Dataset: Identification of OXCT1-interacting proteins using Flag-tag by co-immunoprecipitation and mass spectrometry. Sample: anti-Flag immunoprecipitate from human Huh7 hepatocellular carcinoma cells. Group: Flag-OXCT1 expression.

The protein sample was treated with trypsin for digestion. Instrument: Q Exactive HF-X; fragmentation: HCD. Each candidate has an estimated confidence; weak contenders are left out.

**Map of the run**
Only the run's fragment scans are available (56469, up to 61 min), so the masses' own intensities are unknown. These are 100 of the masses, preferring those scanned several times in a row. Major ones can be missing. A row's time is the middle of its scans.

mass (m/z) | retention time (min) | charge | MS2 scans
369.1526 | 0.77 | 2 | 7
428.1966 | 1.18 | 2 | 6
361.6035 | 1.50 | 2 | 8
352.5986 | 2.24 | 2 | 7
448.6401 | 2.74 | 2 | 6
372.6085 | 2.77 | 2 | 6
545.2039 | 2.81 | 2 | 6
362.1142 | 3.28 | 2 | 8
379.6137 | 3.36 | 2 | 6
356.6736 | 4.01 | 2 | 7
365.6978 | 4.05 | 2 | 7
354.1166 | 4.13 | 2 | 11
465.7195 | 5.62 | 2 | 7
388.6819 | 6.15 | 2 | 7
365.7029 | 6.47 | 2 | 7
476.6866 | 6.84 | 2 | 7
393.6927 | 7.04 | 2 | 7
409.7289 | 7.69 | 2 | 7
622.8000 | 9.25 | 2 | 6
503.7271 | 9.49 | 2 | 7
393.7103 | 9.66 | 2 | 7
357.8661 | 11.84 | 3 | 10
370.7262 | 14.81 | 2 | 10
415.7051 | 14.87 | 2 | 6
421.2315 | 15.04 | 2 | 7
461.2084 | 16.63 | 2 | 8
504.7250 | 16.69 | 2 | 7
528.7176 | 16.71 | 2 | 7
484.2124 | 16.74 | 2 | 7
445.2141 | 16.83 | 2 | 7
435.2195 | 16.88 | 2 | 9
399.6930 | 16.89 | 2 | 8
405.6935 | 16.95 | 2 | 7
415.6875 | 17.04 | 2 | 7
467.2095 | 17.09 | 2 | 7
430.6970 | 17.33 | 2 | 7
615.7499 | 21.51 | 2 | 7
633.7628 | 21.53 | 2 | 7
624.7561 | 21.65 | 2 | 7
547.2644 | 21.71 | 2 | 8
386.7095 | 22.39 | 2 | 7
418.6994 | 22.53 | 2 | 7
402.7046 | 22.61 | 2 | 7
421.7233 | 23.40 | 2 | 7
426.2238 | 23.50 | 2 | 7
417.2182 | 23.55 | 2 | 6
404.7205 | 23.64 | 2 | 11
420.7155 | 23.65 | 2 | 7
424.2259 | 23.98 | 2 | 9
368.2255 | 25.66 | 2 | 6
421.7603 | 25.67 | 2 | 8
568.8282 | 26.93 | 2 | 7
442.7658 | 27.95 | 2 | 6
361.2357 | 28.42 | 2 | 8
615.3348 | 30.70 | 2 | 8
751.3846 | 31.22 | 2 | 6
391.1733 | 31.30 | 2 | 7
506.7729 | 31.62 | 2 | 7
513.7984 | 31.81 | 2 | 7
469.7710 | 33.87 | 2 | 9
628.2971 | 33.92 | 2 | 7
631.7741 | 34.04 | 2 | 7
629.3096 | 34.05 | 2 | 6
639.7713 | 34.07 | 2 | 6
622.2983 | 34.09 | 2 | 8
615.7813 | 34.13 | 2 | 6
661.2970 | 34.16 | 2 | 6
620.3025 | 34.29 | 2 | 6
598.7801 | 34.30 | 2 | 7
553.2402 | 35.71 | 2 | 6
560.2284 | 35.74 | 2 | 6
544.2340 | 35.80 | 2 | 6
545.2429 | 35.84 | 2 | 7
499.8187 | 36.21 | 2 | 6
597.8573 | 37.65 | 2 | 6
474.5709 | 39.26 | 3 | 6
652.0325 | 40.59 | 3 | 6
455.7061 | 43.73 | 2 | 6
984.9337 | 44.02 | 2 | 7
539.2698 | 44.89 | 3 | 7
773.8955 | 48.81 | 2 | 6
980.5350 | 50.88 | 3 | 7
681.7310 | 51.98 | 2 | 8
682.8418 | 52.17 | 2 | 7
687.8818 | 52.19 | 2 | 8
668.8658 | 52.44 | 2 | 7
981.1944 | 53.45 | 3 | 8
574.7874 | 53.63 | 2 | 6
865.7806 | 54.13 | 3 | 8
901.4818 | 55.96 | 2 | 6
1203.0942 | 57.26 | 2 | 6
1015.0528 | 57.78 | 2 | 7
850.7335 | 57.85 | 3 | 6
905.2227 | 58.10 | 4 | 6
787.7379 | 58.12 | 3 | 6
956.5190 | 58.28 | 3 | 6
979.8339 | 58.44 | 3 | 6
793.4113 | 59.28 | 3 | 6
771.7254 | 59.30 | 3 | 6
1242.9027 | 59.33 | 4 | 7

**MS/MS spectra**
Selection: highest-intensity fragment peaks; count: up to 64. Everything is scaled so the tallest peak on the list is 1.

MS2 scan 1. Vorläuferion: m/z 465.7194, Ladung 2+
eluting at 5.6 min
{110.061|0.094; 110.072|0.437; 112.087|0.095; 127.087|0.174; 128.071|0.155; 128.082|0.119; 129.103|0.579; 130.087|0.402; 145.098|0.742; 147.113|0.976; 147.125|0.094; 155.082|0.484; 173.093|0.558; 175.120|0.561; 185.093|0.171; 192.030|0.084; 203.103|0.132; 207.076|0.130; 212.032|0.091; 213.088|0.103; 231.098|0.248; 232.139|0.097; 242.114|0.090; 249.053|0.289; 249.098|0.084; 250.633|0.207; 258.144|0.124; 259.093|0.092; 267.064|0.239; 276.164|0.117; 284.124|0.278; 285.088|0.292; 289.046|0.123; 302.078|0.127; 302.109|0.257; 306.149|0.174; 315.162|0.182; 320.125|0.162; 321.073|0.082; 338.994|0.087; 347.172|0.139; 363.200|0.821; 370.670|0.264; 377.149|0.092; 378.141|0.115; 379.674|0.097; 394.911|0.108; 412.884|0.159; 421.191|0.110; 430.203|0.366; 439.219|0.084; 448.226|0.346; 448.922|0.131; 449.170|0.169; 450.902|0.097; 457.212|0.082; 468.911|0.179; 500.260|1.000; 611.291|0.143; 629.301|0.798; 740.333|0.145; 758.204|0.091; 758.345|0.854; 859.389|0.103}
Identified fragments: H immonium at 110.072, R-NH3 immonium at 112.087, a_2 at 145.098, b_2-H2O at 155.082, b_2 at 173.093, y_1 at 175.120, internal-TE-CO at 203.103, internal-TE-H2O at 213.088, internal-TE at 231.098, y_4(2+) at 250.633, internal-EE at 259.093, y_2 at 276.164, b_3-H2O at 284.124, y_5-H2O(2+) at 306.149, y_3 at 363.200, y_6-H2O(2+) at 370.670, y_6(2+) at 379.674, y_7-H2O(2+) at 421.191, y_7(2+) at 430.203, y_4 at 500.260, y_5-H2O at 611.291, y_5 at 629.301, y_6-H2O at 740.333, y_6 at 758.345, y_7 at 859.389
Call: ATEEHSTR, probability 99%

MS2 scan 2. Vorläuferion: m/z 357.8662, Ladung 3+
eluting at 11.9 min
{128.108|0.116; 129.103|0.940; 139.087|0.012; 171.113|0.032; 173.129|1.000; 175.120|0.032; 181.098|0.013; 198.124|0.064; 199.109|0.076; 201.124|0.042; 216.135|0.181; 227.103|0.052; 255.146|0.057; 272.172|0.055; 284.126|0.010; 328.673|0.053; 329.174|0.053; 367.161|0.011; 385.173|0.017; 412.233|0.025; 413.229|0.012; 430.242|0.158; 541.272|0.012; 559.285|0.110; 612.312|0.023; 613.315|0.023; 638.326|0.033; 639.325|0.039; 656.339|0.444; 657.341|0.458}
Identified fragments: internal-TP-CO at 171.113, a_2 at 173.129, y_1 at 175.120, internal-TP-H2O at 181.098, internal-SK-H2O at 198.124, internal-TP at 199.109, b_2 at 201.124, internal-SK at 216.135, internal-PE at 227.103, y_2-NH3 at 255.146, y_2 at 272.172, internal-PEG at 284.126, y_6(2+) at 328.673, internal-PEGT at 385.173, y_4-H2O at 412.233, y_4 at 430.242, y_5-H2O at 541.272, y_5 at 559.285, y_6-H2O at 638.326, y_6 at 656.339
Call: SISKPEGTPR, probability 99%

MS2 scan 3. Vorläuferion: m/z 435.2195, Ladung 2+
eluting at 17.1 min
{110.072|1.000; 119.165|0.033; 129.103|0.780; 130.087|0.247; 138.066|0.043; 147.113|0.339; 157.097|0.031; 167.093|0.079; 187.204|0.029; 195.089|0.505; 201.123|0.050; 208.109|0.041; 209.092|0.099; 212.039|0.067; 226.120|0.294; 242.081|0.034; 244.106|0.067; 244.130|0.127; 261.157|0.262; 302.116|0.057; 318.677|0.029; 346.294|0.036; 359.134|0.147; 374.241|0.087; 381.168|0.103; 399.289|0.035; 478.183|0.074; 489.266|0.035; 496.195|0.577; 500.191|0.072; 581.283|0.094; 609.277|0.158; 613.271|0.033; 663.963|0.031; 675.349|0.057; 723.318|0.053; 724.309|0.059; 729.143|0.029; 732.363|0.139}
Identified fragments: H immonium at 110.072, y_1-H2O at 129.103, y_1-NH3 at 130.087, y_1 at 147.113, a_2 at 167.093, b_2 at 195.089, y_2-NH3 at 244.130, y_2 at 261.157, internal-WD at 302.116, internal-GWD at 359.134, y_3 at 374.241, b_3 at 381.168, b_4-H2O at 478.183, y_4 at 489.266, b_4 at 496.195, a_5 at 581.283, b_5 at 609.277, y_5 at 675.349, b_6 at 723.318, y_6 at 732.363
Call: HGWDINK, probability 99%

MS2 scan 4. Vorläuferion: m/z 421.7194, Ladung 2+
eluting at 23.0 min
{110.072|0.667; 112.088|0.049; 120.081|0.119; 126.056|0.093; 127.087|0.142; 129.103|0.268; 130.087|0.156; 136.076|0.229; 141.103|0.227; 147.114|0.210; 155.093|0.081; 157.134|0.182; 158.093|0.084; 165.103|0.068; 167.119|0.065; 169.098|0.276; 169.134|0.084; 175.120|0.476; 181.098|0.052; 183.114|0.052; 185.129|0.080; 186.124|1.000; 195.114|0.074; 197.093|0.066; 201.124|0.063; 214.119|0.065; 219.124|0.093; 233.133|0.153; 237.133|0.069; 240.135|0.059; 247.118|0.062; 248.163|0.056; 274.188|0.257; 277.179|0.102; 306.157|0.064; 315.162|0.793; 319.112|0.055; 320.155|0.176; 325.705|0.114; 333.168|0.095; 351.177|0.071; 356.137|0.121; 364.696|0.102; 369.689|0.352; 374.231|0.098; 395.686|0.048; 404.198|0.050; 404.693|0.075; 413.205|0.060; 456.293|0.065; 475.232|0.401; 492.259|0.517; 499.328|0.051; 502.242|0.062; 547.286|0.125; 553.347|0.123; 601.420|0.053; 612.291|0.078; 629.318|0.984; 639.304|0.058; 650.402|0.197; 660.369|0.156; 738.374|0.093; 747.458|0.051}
Identified fragments: H immonium at 110.072, R-NH3 immonium at 112.088, a_2 at 129.103, y_1-NH3 at 158.093, y_1 at 175.120, a_3 at 186.124, b_3 at 214.119, y_2 at 274.188, y_5-H2O(2+) at 306.157, y_5(2+) at 315.162, b_4-H2O at 333.168, b_4 at 351.177, internal-HSM at 356.137, precursor-NH3(2+) at 413.205, y_4-NH3 at 475.232, y_4 at 492.259, y_5-NH3 at 612.291, y_5 at 629.318
Call: GVGHSMVR, probability 60%; or GGVHSMVR, probability 15%
Two adjacent residues could be the other way round.

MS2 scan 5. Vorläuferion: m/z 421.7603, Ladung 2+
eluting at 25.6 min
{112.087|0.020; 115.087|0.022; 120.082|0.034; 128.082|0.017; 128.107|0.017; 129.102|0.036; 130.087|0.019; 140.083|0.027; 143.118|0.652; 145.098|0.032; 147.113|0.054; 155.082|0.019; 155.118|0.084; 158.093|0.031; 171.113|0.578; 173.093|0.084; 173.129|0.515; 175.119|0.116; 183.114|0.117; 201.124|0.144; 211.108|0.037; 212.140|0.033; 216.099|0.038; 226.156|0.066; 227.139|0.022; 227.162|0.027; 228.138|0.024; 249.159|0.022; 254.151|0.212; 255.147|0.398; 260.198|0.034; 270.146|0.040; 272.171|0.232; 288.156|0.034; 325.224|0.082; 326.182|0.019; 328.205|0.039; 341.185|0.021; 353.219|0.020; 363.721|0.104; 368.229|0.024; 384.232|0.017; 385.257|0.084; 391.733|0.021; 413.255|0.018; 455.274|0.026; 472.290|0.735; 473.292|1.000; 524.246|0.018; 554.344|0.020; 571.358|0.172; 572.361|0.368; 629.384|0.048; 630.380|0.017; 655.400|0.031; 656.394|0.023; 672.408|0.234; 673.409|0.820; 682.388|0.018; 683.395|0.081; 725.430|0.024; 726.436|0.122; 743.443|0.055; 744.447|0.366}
Identified fragments: R-NH3 immonium at 112.087, a_2 at 143.118, internal-AT-CO at 145.098, internal-AT-H2O at 155.082, y_1-NH3 at 158.093, b_2 at 171.113, internal-AT at 173.093, internal-TV-CO at 173.129, y_1 at 175.119, internal-TV-H2O at 183.114, internal-TV at 201.124, y_4-NH3(2+) at 228.138, b_3-H2O at 254.151, y_2-NH3 at 255.147, internal-TVS-H2O at 270.146, y_2 at 272.171, internal-TVS at 288.156, b_4-H2O at 353.219, y_3-NH3 at 368.229, y_3 at 385.257, y_4 at 472.290, y_5 at 571.358, y_6 at 672.408, y_7-H2O at 725.430, y_7 at 743.443
Call: VATVSLPR, probability 99%

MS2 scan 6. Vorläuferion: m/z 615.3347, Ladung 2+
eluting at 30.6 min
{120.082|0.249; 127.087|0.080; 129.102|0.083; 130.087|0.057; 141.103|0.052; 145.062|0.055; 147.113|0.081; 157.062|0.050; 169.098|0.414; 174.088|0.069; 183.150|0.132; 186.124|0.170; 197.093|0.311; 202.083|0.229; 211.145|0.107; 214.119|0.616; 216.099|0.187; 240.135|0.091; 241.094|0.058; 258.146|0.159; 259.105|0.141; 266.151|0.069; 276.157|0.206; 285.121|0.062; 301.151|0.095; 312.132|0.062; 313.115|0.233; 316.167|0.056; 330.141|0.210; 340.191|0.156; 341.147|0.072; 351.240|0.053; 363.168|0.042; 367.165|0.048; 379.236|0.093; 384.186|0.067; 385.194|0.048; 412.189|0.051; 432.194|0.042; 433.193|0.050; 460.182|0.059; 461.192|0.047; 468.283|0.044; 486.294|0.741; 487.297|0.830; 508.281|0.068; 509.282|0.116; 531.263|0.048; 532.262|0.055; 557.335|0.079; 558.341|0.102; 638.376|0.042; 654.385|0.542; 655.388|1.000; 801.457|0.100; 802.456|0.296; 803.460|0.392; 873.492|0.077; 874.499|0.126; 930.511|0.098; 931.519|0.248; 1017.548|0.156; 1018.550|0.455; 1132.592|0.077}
Identified fragments: F immonium at 120.082, y_1-H2O at 129.102, y_1-NH3 at 130.087, y_1 at 147.113, a_2 at 186.124, b_2-NH3 at 197.093, b_2 at 214.119, internal-SGA at 216.099, internal-NSG-H2O at 241.094, y_2-H2O at 258.146, internal-NSG at 259.105, internal-PAP at 266.151, y_2 at 276.157, b_3 at 301.151, internal-AFP at 316.167, internal-NSGA at 330.141, internal-PIE at 340.191, b_4-NH3 at 341.147, internal-SGAF at 363.168, internal-PAPI at 379.236, y_4-H2O at 468.283, y_4 at 486.294, internal-PAPIE at 508.281, y_5 at 557.335, y_6 at 654.385, y_7 at 801.457
Call: VNSGAFPAPIEK, probability 99%

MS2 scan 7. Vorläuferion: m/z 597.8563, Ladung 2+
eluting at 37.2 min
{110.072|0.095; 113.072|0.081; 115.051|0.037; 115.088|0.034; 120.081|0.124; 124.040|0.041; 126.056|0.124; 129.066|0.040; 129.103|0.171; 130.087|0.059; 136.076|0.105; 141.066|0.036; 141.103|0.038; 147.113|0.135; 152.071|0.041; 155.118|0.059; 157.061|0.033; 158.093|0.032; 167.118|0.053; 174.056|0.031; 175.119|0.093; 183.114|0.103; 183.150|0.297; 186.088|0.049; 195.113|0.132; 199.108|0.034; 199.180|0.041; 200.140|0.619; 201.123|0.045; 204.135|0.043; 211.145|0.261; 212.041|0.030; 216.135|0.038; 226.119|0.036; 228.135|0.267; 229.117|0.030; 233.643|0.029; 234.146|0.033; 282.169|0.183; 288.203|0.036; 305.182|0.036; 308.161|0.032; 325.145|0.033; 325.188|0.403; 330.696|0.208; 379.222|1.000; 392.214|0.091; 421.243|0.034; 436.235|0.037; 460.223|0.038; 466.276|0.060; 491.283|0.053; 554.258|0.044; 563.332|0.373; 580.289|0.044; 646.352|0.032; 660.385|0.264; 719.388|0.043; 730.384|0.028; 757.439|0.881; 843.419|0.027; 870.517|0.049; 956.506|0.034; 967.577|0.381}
Identified fragments: y_1-NH3 at 158.093, internal-PP-CO at 167.118, y_1 at 175.119, internal-LP-CO at 183.150, internal-PP at 195.113, a_2 at 200.140, internal-LP at 211.145, b_2 at 228.135, y_5(2+) at 282.169, b_3-NH3 at 308.161, b_3 at 325.188, y_6(2+) at 330.696, y_7(2+) at 379.222, b_4-NH3 at 421.243, y_4 at 466.276, y_5 at 563.332, y_6 at 660.385, y_7 at 757.439, y_8 at 870.517, y_9 at 967.577
Call: NLPLPPPPPPR, probability 99%

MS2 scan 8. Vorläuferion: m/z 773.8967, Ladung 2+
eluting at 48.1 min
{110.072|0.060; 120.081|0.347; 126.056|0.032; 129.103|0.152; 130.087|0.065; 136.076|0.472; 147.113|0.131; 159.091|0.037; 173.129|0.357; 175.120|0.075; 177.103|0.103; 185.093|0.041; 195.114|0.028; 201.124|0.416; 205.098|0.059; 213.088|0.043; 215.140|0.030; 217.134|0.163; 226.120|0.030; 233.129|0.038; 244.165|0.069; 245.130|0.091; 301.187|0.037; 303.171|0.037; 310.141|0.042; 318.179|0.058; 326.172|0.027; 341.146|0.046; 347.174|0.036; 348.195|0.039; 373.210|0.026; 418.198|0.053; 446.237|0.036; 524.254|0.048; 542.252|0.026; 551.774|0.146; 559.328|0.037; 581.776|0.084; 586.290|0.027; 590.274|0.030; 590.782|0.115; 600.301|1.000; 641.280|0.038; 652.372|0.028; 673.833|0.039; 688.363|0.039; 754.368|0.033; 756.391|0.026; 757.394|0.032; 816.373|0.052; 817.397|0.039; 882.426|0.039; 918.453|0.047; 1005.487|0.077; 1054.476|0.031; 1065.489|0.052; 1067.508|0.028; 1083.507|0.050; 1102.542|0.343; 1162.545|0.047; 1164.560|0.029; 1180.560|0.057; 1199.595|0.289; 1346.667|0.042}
Identified fragments: F immonium at 120.081, y_1-H2O at 129.103, y_1-NH3 at 130.087, y_1 at 147.113, a_2 at 173.129, internal-PS at 185.093, internal-PP at 195.114, b_2 at 201.124, internal-FP-CO at 217.134, internal-FP at 245.130, y_3 at 318.179, b_3 at 348.195, y_4 at 446.237, y_10(2+) at 551.774, y_5 at 559.328, y_11(2+) at 600.301, internal-PPSTEE at 641.280, y_12(2+) at 673.833, y_6 at 688.363, y_7 at 817.397, y_8 at 918.453, y_9 at 1005.487, y_10 at 1102.542, y_11 at 1199.595, y_12 at 1346.667
Call: TVFPPSTEELQGNK, probability 99%

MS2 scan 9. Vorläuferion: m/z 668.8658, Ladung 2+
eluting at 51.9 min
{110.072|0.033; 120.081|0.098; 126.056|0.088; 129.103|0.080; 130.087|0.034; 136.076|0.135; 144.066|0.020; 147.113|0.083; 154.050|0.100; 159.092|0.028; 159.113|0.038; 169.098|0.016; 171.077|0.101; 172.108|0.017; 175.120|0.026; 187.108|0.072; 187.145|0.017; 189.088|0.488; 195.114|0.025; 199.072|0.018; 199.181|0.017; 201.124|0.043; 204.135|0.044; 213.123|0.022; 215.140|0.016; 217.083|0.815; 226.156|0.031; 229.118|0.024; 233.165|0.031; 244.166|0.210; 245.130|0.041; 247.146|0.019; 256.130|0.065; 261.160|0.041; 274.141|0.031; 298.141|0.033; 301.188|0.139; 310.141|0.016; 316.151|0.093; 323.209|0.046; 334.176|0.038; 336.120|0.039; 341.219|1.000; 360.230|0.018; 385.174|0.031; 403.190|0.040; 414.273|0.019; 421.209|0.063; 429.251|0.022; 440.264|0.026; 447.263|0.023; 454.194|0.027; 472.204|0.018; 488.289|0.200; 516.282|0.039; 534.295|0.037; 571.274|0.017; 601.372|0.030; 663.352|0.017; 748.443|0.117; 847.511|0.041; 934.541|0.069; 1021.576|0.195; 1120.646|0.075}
Identified fragments: F immonium at 120.081, y_1-H2O at 129.103, y_1-NH3 at 130.087, y_1 at 147.113, internal-VS-CO at 159.113, internal-VS-H2O at 169.098, internal-VS at 187.108, a_2 at 189.088, internal-PP at 195.114, b_2-H2O at 199.072, internal-EV-CO at 201.124, b_2 at 217.083, y_2-H2O at 226.156, internal-EV at 229.118, internal-FI-CO at 233.165, y_2 at 244.166, internal-FP at 245.130, internal-VF at 247.146, internal-VSS-H2O at 256.130, internal-FI at 261.160, internal-VSS at 274.141, b_3-H2O at 298.141, b_3 at 316.151, y_3-H2O at 323.209, internal-SVF at 334.176, y_3 at 341.219, internal-VFI at 360.230, b_4-H2O at 385.174, internal-SSVF at 421.209, internal-SVFI at 447.263, b_5-H2O at 472.204, y_4 at 488.289, b_6-H2O at 571.274, y_5 at 601.372, y_6 at 748.443, y_7 at 847.511, y_8 at 934.541, y_9 at 1021.576, y_10 at 1120.646
Call: SEVSSVFIFPPK, probability 99%

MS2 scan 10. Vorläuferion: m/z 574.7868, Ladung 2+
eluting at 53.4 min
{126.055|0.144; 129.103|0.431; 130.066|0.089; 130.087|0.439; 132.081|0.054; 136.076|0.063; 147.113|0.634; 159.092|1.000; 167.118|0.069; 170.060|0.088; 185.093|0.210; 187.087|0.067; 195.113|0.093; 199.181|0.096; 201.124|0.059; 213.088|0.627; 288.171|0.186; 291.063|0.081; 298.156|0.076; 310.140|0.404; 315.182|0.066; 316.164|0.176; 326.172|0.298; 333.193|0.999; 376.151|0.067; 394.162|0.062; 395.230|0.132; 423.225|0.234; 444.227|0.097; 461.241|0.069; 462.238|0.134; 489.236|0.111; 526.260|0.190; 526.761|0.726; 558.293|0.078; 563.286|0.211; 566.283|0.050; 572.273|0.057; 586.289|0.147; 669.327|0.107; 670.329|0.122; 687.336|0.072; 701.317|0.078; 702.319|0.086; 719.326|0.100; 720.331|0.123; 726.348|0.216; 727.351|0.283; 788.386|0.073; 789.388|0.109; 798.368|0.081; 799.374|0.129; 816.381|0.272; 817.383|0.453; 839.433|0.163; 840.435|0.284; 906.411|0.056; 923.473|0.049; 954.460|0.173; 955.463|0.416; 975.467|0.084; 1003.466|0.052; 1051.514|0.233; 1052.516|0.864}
Identified fragments: y_1-H2O at 129.103, y_1-NH3 at 130.087, Y immonium at 136.076, y_1 at 147.113, W immonium at 159.092, a_2 at 167.118, internal-PD-CO at 185.093, b_2 at 195.113, internal-PD at 213.088, b_3 at 310.140, y_2-H2O at 315.182, y_2-NH3 at 316.164, internal-PDI at 326.172, y_2 at 333.193, internal-YTE-H2O at 376.151, internal-YTE at 394.162, a_4 at 395.230, b_4 at 423.225, y_3-H2O at 444.227, y_3 at 462.238, internal-PDIY at 489.236, y_8(2+) at 526.260, a_5 at 558.293, y_4 at 563.286, b_5 at 586.289, b_6-H2O at 669.327, b_6 at 687.336, internal-PDIYTE at 719.326, y_5 at 726.348, a_7 at 788.386, b_7-H2O at 798.368, b_7 at 816.381, y_6 at 839.433, y_7 at 954.460, y_8 at 1051.514
Call: PPDIYTEWK, probability 99%

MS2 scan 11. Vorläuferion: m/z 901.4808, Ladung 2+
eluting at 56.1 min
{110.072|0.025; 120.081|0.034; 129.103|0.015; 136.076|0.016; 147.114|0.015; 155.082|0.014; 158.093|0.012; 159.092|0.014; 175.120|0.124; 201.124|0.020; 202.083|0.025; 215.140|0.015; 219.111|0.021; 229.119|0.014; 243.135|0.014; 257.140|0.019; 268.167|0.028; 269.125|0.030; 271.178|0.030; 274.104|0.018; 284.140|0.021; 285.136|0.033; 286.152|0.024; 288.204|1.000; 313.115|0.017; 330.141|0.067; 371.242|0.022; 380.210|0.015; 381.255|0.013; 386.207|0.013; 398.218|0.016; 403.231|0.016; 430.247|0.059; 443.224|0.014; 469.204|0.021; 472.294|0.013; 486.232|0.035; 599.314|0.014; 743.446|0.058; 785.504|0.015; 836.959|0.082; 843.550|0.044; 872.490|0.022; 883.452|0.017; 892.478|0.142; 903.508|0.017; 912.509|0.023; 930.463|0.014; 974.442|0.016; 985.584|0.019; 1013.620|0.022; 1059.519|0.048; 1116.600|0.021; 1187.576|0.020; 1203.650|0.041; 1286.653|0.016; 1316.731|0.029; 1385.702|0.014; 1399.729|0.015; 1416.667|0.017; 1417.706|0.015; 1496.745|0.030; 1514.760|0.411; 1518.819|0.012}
Identified fragments: y_1-NH3 at 158.093, y_1 at 175.120, internal-IS at 201.124, internal-EI-CO at 215.140, internal-LD at 229.119, internal-EI at 243.135, b_2-NH3 at 269.125, y_2-NH3 at 271.178, b_2 at 286.152, y_2 at 288.204, y_3-NH3 at 386.207, y_3 at 403.231, b_4-NH3 at 469.204, b_4 at 486.232, b_5 at 599.314, y_7 at 743.446, y_15(2+) at 836.959, y_8 at 872.490, precursor-H2O(2+) at 892.478, b_9 at 1059.519, y_10 at 1116.600, b_11 at 1187.576, y_11 at 1203.650, b_12 at 1286.653, y_12 at 1316.731, b_13 at 1399.729, b_14-H2O at 1496.745, b_14 at 1514.760
Call: ERAEISMLEGAVLDIR, probability 99%

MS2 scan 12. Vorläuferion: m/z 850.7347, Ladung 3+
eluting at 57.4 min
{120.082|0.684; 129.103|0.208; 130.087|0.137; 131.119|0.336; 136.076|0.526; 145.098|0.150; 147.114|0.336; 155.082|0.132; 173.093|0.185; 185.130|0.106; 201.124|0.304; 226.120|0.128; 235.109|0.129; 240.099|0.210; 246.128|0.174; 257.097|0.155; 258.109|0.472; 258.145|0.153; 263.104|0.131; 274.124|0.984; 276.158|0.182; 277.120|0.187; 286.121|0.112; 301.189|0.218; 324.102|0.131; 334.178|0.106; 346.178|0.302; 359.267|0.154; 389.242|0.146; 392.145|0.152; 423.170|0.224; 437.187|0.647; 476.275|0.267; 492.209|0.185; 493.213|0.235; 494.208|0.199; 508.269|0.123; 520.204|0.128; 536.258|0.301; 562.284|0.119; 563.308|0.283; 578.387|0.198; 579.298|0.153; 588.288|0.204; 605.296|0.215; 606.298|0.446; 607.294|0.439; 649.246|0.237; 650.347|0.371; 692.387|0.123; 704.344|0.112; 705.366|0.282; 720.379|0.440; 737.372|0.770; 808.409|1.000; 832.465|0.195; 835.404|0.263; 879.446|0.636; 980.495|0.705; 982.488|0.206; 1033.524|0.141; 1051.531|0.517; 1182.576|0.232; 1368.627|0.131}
Identified fragments: F immonium at 120.082, y_1-H2O at 129.103, y_1-NH3 at 130.087, Y immonium at 136.076, internal-AT-CO at 145.098, y_1 at 147.114, internal-AT-H2O at 155.082, internal-AT at 173.093, internal-AL at 185.130, internal-SL at 201.124, internal-DF-CO at 235.109, internal-EQ-H2O at 240.099, a_2 at 246.128, internal-EQ at 258.109, y_2-H2O at 258.145, internal-DF at 263.104, b_2 at 274.124, y_2 at 276.158, internal-FE at 277.120, internal-C(+57.02)Y at 324.102, internal-YVA at 334.178, y_3 at 389.242, internal-DFE at 392.145, internal-C(+57.02)YV at 423.170, b_3 at 437.187, y_4 at 476.275, internal-C(+57.02)YVA at 494.208, internal-DFEQ at 520.204, b_4 at 536.258, y_5 at 563.308, a_5 at 579.298, b_5 at 607.294, a_6 at 692.387, b_6 at 720.379, y_7 at 737.372, y_8 at 808.409, b_7 at 835.404, y_9 at 879.446, y_10 at 980.495, y_11-H2O at 1033.524, y_11 at 1051.531, y_12 at 1182.576, b_11 at 1368.627
Call: LC(+57.02)YVALDFEQEMATAASSSSLEK, probability 99%

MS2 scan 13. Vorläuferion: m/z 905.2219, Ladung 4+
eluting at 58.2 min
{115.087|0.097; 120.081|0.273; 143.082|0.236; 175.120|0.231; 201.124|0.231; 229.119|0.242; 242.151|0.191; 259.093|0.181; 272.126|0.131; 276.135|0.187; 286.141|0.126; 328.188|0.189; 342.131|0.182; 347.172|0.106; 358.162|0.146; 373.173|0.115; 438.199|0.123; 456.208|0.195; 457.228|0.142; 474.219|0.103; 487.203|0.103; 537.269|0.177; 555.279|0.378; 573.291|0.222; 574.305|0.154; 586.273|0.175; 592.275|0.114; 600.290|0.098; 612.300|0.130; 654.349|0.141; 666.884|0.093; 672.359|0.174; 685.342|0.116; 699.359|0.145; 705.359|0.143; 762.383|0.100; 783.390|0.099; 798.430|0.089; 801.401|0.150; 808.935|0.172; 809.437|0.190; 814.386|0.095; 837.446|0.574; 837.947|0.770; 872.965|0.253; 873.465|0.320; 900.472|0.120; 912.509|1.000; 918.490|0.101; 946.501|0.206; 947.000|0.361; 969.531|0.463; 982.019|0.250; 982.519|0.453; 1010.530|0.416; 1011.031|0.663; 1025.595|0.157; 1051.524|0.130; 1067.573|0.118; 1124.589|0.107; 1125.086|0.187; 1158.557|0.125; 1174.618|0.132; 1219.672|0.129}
Identified fragments: a_2 at 115.087, F immonium at 120.081, b_2 at 143.082, y_1 at 175.120, internal-TV at 201.124, internal-VE at 229.119, internal-QI at 242.151, internal-EE at 259.093, b_3 at 272.126, internal-GAF at 276.135, internal-DIG at 286.141, internal-VVE at 328.188, internal-PED at 342.131, internal-GAFA at 347.172, internal-EVE at 358.162, b_4 at 373.173, b_5-H2O at 456.208, b_5 at 474.219, internal-EVEE at 487.203, b_6-H2O at 555.279, b_6 at 573.291, b_7-H2O at 654.349, y_10(2+) at 666.884, b_7 at 672.359, internal-PEDIH(+57.02)I at 762.383, b_8-H2O at 783.390, y_6-NH3 at 798.430, b_8 at 801.401, y_13(2+) at 837.446, y_13(2+) isotope at 837.947, y_14(2+) at 872.965, y_14(2+) isotope at 873.465, b_9 at 900.472, y_7 at 912.509, y_15(2+) at 946.501, y_15(2+) isotope at 947.000, y_16(2+) at 982.019, y_16(2+) isotope at 982.519, y_17(2+) at 1010.530, y_17(2+) isotope at 1011.031, y_8 at 1025.595, y_19(2+) at 1124.589, y_19(2+) isotope at 1125.086, b_11 at 1158.557, y_9 at 1219.672
Call: AAETTVVEVEEIVDIGAFAPEDIH(+57.02)IPQIYVHR, probability 90%

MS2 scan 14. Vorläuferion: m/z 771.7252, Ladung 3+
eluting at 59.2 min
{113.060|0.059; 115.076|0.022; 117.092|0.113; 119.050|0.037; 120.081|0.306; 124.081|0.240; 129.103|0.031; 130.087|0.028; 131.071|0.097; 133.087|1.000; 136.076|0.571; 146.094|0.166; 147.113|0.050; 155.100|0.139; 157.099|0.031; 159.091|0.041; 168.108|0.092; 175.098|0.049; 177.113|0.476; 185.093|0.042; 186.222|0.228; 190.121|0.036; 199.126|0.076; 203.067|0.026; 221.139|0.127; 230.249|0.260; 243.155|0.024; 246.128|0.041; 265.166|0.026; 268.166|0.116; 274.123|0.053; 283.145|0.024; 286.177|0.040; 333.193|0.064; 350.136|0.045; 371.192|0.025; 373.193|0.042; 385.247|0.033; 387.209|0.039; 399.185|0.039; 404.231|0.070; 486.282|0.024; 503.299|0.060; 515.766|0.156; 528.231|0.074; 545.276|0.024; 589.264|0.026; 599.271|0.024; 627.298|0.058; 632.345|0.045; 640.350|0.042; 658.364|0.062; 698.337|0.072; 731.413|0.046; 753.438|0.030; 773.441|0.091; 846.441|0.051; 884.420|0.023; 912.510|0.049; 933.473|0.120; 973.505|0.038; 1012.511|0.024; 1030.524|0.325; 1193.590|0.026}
Identified fragments: F immonium at 120.081, y_1-H2O at 129.103, y_1-NH3 at 130.087, Y immonium at 136.076, y_1 at 147.113, W immonium at 159.091, b_3-H2O at 268.166, b_3 at 286.177, y_2 at 333.193, internal-SDF at 350.136, internal-LVC(+57.02) at 373.193, b_4 at 385.247, y_3-NH3 at 387.209, y_3 at 404.231, y_4 at 503.299, y_9(2+) at 515.766, internal-PSDVE at 528.231, b_5 at 545.276, internal-PSDVEV at 627.298, y_5 at 632.345, b_6-H2O at 640.350, b_6 at 658.364, y_6 at 731.413, b_7-H2O at 753.438, y_7 at 846.441, y_8 at 933.473, b_9 at 973.505, y_9-H2O at 1012.511, y_9 at 1030.524, y_10 at 1193.590
Call: ATLVC(+57.02)LISDFYPSDVEVAWK, probability 99%

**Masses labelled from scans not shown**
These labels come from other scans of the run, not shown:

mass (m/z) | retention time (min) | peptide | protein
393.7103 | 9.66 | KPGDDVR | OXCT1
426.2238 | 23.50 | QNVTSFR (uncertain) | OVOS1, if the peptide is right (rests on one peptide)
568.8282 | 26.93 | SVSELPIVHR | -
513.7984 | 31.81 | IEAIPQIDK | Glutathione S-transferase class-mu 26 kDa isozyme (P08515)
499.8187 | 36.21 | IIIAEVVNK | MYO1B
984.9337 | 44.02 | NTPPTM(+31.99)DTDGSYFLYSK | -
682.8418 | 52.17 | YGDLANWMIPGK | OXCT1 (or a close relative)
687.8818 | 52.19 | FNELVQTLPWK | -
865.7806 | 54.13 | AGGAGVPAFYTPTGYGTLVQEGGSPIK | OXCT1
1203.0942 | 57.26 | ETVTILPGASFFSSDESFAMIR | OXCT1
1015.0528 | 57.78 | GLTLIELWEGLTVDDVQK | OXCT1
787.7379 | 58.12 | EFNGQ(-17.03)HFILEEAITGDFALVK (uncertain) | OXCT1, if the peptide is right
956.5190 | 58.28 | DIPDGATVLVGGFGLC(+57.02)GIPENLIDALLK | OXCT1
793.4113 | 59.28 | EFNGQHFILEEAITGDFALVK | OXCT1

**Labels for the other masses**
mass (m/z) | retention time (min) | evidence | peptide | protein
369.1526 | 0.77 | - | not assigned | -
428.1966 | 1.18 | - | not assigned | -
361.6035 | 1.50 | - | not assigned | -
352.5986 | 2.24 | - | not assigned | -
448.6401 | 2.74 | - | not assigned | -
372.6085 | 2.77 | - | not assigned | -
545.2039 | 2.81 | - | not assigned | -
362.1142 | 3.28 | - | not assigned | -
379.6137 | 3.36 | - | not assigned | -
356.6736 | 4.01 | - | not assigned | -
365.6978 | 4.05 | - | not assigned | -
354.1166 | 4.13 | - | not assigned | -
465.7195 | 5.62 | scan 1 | ATEEHSTR | BCLAF1
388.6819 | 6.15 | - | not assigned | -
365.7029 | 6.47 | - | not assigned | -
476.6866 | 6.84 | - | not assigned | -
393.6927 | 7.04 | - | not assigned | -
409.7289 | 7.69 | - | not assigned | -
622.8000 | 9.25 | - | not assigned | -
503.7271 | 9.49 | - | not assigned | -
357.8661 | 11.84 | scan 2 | SISKPEGTPR | -
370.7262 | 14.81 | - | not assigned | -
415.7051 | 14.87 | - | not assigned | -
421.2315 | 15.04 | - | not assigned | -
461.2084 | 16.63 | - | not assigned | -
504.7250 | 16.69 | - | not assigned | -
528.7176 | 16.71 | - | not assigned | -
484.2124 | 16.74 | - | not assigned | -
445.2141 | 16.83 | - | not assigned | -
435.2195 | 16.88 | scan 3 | HGWDINK | IRF1
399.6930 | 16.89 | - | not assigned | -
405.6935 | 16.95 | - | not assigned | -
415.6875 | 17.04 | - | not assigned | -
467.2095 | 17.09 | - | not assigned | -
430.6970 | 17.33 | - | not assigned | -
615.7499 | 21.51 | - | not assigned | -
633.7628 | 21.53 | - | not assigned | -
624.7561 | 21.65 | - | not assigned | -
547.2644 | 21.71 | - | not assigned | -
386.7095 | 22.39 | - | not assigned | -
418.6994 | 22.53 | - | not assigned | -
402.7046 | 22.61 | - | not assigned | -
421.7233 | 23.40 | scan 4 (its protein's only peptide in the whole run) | GVGHSMVR (uncertain) | BRPF1, if the peptide is right (rests on one peptide)
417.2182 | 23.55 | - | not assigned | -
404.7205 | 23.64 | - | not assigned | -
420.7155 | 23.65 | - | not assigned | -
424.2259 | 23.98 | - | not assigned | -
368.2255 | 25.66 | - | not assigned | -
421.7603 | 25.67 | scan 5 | VATVSLPR | Trypsin (P00761) of Sus scrofa, a contaminant
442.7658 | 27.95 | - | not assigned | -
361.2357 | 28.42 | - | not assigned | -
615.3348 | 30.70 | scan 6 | VNSGAFPAPIEK | -
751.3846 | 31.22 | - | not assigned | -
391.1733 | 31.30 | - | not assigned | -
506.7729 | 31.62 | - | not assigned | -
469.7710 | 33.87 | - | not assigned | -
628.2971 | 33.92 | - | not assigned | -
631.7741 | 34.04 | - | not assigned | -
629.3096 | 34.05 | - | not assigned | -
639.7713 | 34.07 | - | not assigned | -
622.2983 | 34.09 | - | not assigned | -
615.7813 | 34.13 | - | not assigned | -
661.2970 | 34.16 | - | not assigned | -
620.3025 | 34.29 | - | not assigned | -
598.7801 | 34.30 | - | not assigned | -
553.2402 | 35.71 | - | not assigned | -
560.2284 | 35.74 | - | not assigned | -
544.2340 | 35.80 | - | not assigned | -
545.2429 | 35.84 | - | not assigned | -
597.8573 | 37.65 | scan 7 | NLPLPPPPPPR | HNRNPK
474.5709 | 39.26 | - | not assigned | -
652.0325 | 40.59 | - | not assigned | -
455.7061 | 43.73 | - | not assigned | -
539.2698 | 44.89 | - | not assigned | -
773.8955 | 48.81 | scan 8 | TVFPPSTEELQGNK | -
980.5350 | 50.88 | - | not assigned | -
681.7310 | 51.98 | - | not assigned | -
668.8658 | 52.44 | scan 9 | SEVSSVFIFPPK | -
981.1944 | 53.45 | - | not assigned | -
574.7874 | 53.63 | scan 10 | PPDIYTEWK | -
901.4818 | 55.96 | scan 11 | ERAEISMLEGAVLDIR | Glutathione S-transferase class-mu 26 kDa isozyme (P08515)
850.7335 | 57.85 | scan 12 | LC(+57.02)YVALDFEQEMATAASSSSLEK | ACTG1 (or a close relative)
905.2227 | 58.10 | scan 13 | AAETTVVEVEEIVDIGAFAPEDIH(+57.02)IPQIYVHR | OXCT1
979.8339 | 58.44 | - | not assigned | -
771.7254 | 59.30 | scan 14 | ATLVC(+57.02)LISDFYPSDVEVAWK | -
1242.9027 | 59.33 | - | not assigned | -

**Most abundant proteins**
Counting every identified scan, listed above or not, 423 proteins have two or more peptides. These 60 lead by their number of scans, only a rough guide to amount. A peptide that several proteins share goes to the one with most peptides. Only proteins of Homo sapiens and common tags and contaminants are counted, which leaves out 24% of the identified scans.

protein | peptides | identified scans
Succinyl-CoA:3-ketoacid coenzyme A transferase 1, mitochondrial (OXCT1, P55809) | 177 | 1936
Glutathione S-transferase class-mu 26 kDa isozyme (P08515, Schistosoma japonicum) | 54 | 354
Interferon regulatory factor 1 (IRF1, P10914) | 58 | 278
Actin, cytoplasmic 2 (ACTG1, P63261) | 66 | 234
Tubulin beta chain (TUBB, P07437) | 30 | 109
Vimentin (VIM, P08670) | 42 | 82
Unconventional myosin-Ib (MYO1B, O43795) | 56 | 79
Unconventional myosin-Ic (MYO1C, O00159) | 44 | 78
Alpha-actinin-4 (ACTN4, O43707) | 53 | 74
Tubulin alpha-1A chain (TUBA1A, Q71U36) (or a close relative) | 29 | 71
Unconventional myosin-Id (MYO1D, O94832) | 49 | 63
Heat shock cognate 71 kDa protein (HSPA8, P11142) | 30 | 63
Unconventional myosin-Ie (MYO1E, Q12965) | 47 | 61
Heterogeneous nuclear ribonucleoprotein M (HNRNPM, P52272) | 34 | 56
Keratin, type II cytoskeletal 1 (KRT1, P04264), a common contaminant | 35 | 49
Elongation factor 1-alpha 1 (EEF1A1, P68104) (or a close relative) | 23 | 48
Drebrin (DBN1, Q16643) | 28 | 47
5'-AMP-activated protein kinase catalytic subunit alpha-1 (PRKAA1, Q13131) | 24 | 47
Poly [ADP-ribose] polymerase 1 (PARP1, P09874) | 32 | 42
Probable ATP-dependent RNA helicase DDX5 (DDX5, P17844) | 27 | 42
Heat shock 70 kDa protein 1A (HSPA1A, P0DMV8) | 22 | 37
TATA-binding protein-associated factor 2N (TAF15, Q92804) | 18 | 36
60 kDa heat shock protein, mitochondrial (HSPD1, P10809) | 25 | 35
Bcl-2-associated transcription factor 1 (BCLAF1, Q9NYF8) | 24 | 34
Polyadenylate-binding protein 1 (PABPC1, P11940) | 23 | 34
E3 ubiquitin-protein ligase TRIM21 (TRIM21, P19474) | 20 | 34
Isoform 2 of Tropomyosin alpha-3 chain (TPM3, P06753-2) | 22 | 31
Keratin, type I cytoskeletal 10 (KRT10, P13645), a common contaminant | 22 | 29
Thyroid hormone receptor-associated protein 3 (THRAP3, Q9Y2W1) | 20 | 29
Heterogeneous nuclear ribonucleoprotein A1 (HNRNPA1, P09651) | 19 | 29
LIM domain and actin-binding protein 1 (LIMA1, Q9UHB6) | 23 | 28
Serine/arginine-rich splicing factor 1 (SRSF1, Q07955) | 14 | 28
Unconventional myosin-VI (MYO6, Q9UM54) | 22 | 26
Heterogeneous nuclear ribonucleoprotein U (HNRNPU, Q00839) | 16 | 26
Endoplasmic reticulum chaperone BiP (HSPA5, P11021) | 22 | 25
Stress-70 protein, mitochondrial (HSPA9, P38646) | 21 | 25
Small ribosomal subunit protein uS13 (RPS18, P62269) | 12 | 25
Keratin, type I cytoskeletal 9 (KRT9, P35527), a common contaminant | 20 | 24
Albumin (ALB, P02769, Bos taurus), a common contaminant | 18 | 24
RNA-binding protein FXR1 (FXR1, P51114) | 16 | 24
Elongation factor Tu, mitochondrial (TUFM, P49411) | 14 | 23
Small ribosomal subunit protein uS3 (RPS3, P23396) | 14 | 23
Large ribosomal subunit protein uL4 (RPL4, P36578) | 15 | 22
ATP-dependent RNA helicase DDX3X (DDX3X, O00571) | 19 | 21
Fragile X messenger ribonucleoprotein 1 (FMR1, Q06787) | 15 | 21
Actin-related protein 3 (ACTR3, P61158) | 14 | 21
Nucleolin (NCL, P19338) | 17 | 20
Angiomotin (AMOT, Q4VCS5) | 16 | 20
ATP synthase F(1) complex subunit alpha, mitochondrial (ATP5F1A, P25705) | 15 | 20
Heterogeneous nuclear ribonucleoproteins C1/C2 (HNRNPC, P07910) | 13 | 20
RNA-binding motif protein, X chromosome (RBMX, P38159) | 13 | 20
Myosin regulatory light chain 12A (MYL12A, P19105) (or a close relative) | 8 | 20
Keratin, type II cytoskeletal 2 epidermal (KRT2, P35908), a common contaminant | 18 | 19
Src substrate cortactin (CTTN, Q14247) | 16 | 19
Small ribosomal subunit protein eS4, X isoform (RPS4X, P62701) | 15 | 19
Probable ATP-dependent RNA helicase DDX17 (DDX17, Q92841) | 15 | 19
RNA-binding protein 14 (RBM14, Q96PK6) | 14 | 19
ATP-dependent RNA helicase DDX39A (DDX39A, O00148) | 13 | 19
Elongation factor 2 (EEF2, P13639) | 13 | 19
Proteasome subunit alpha type-3 (PSMA3, P25788) | 8 | 19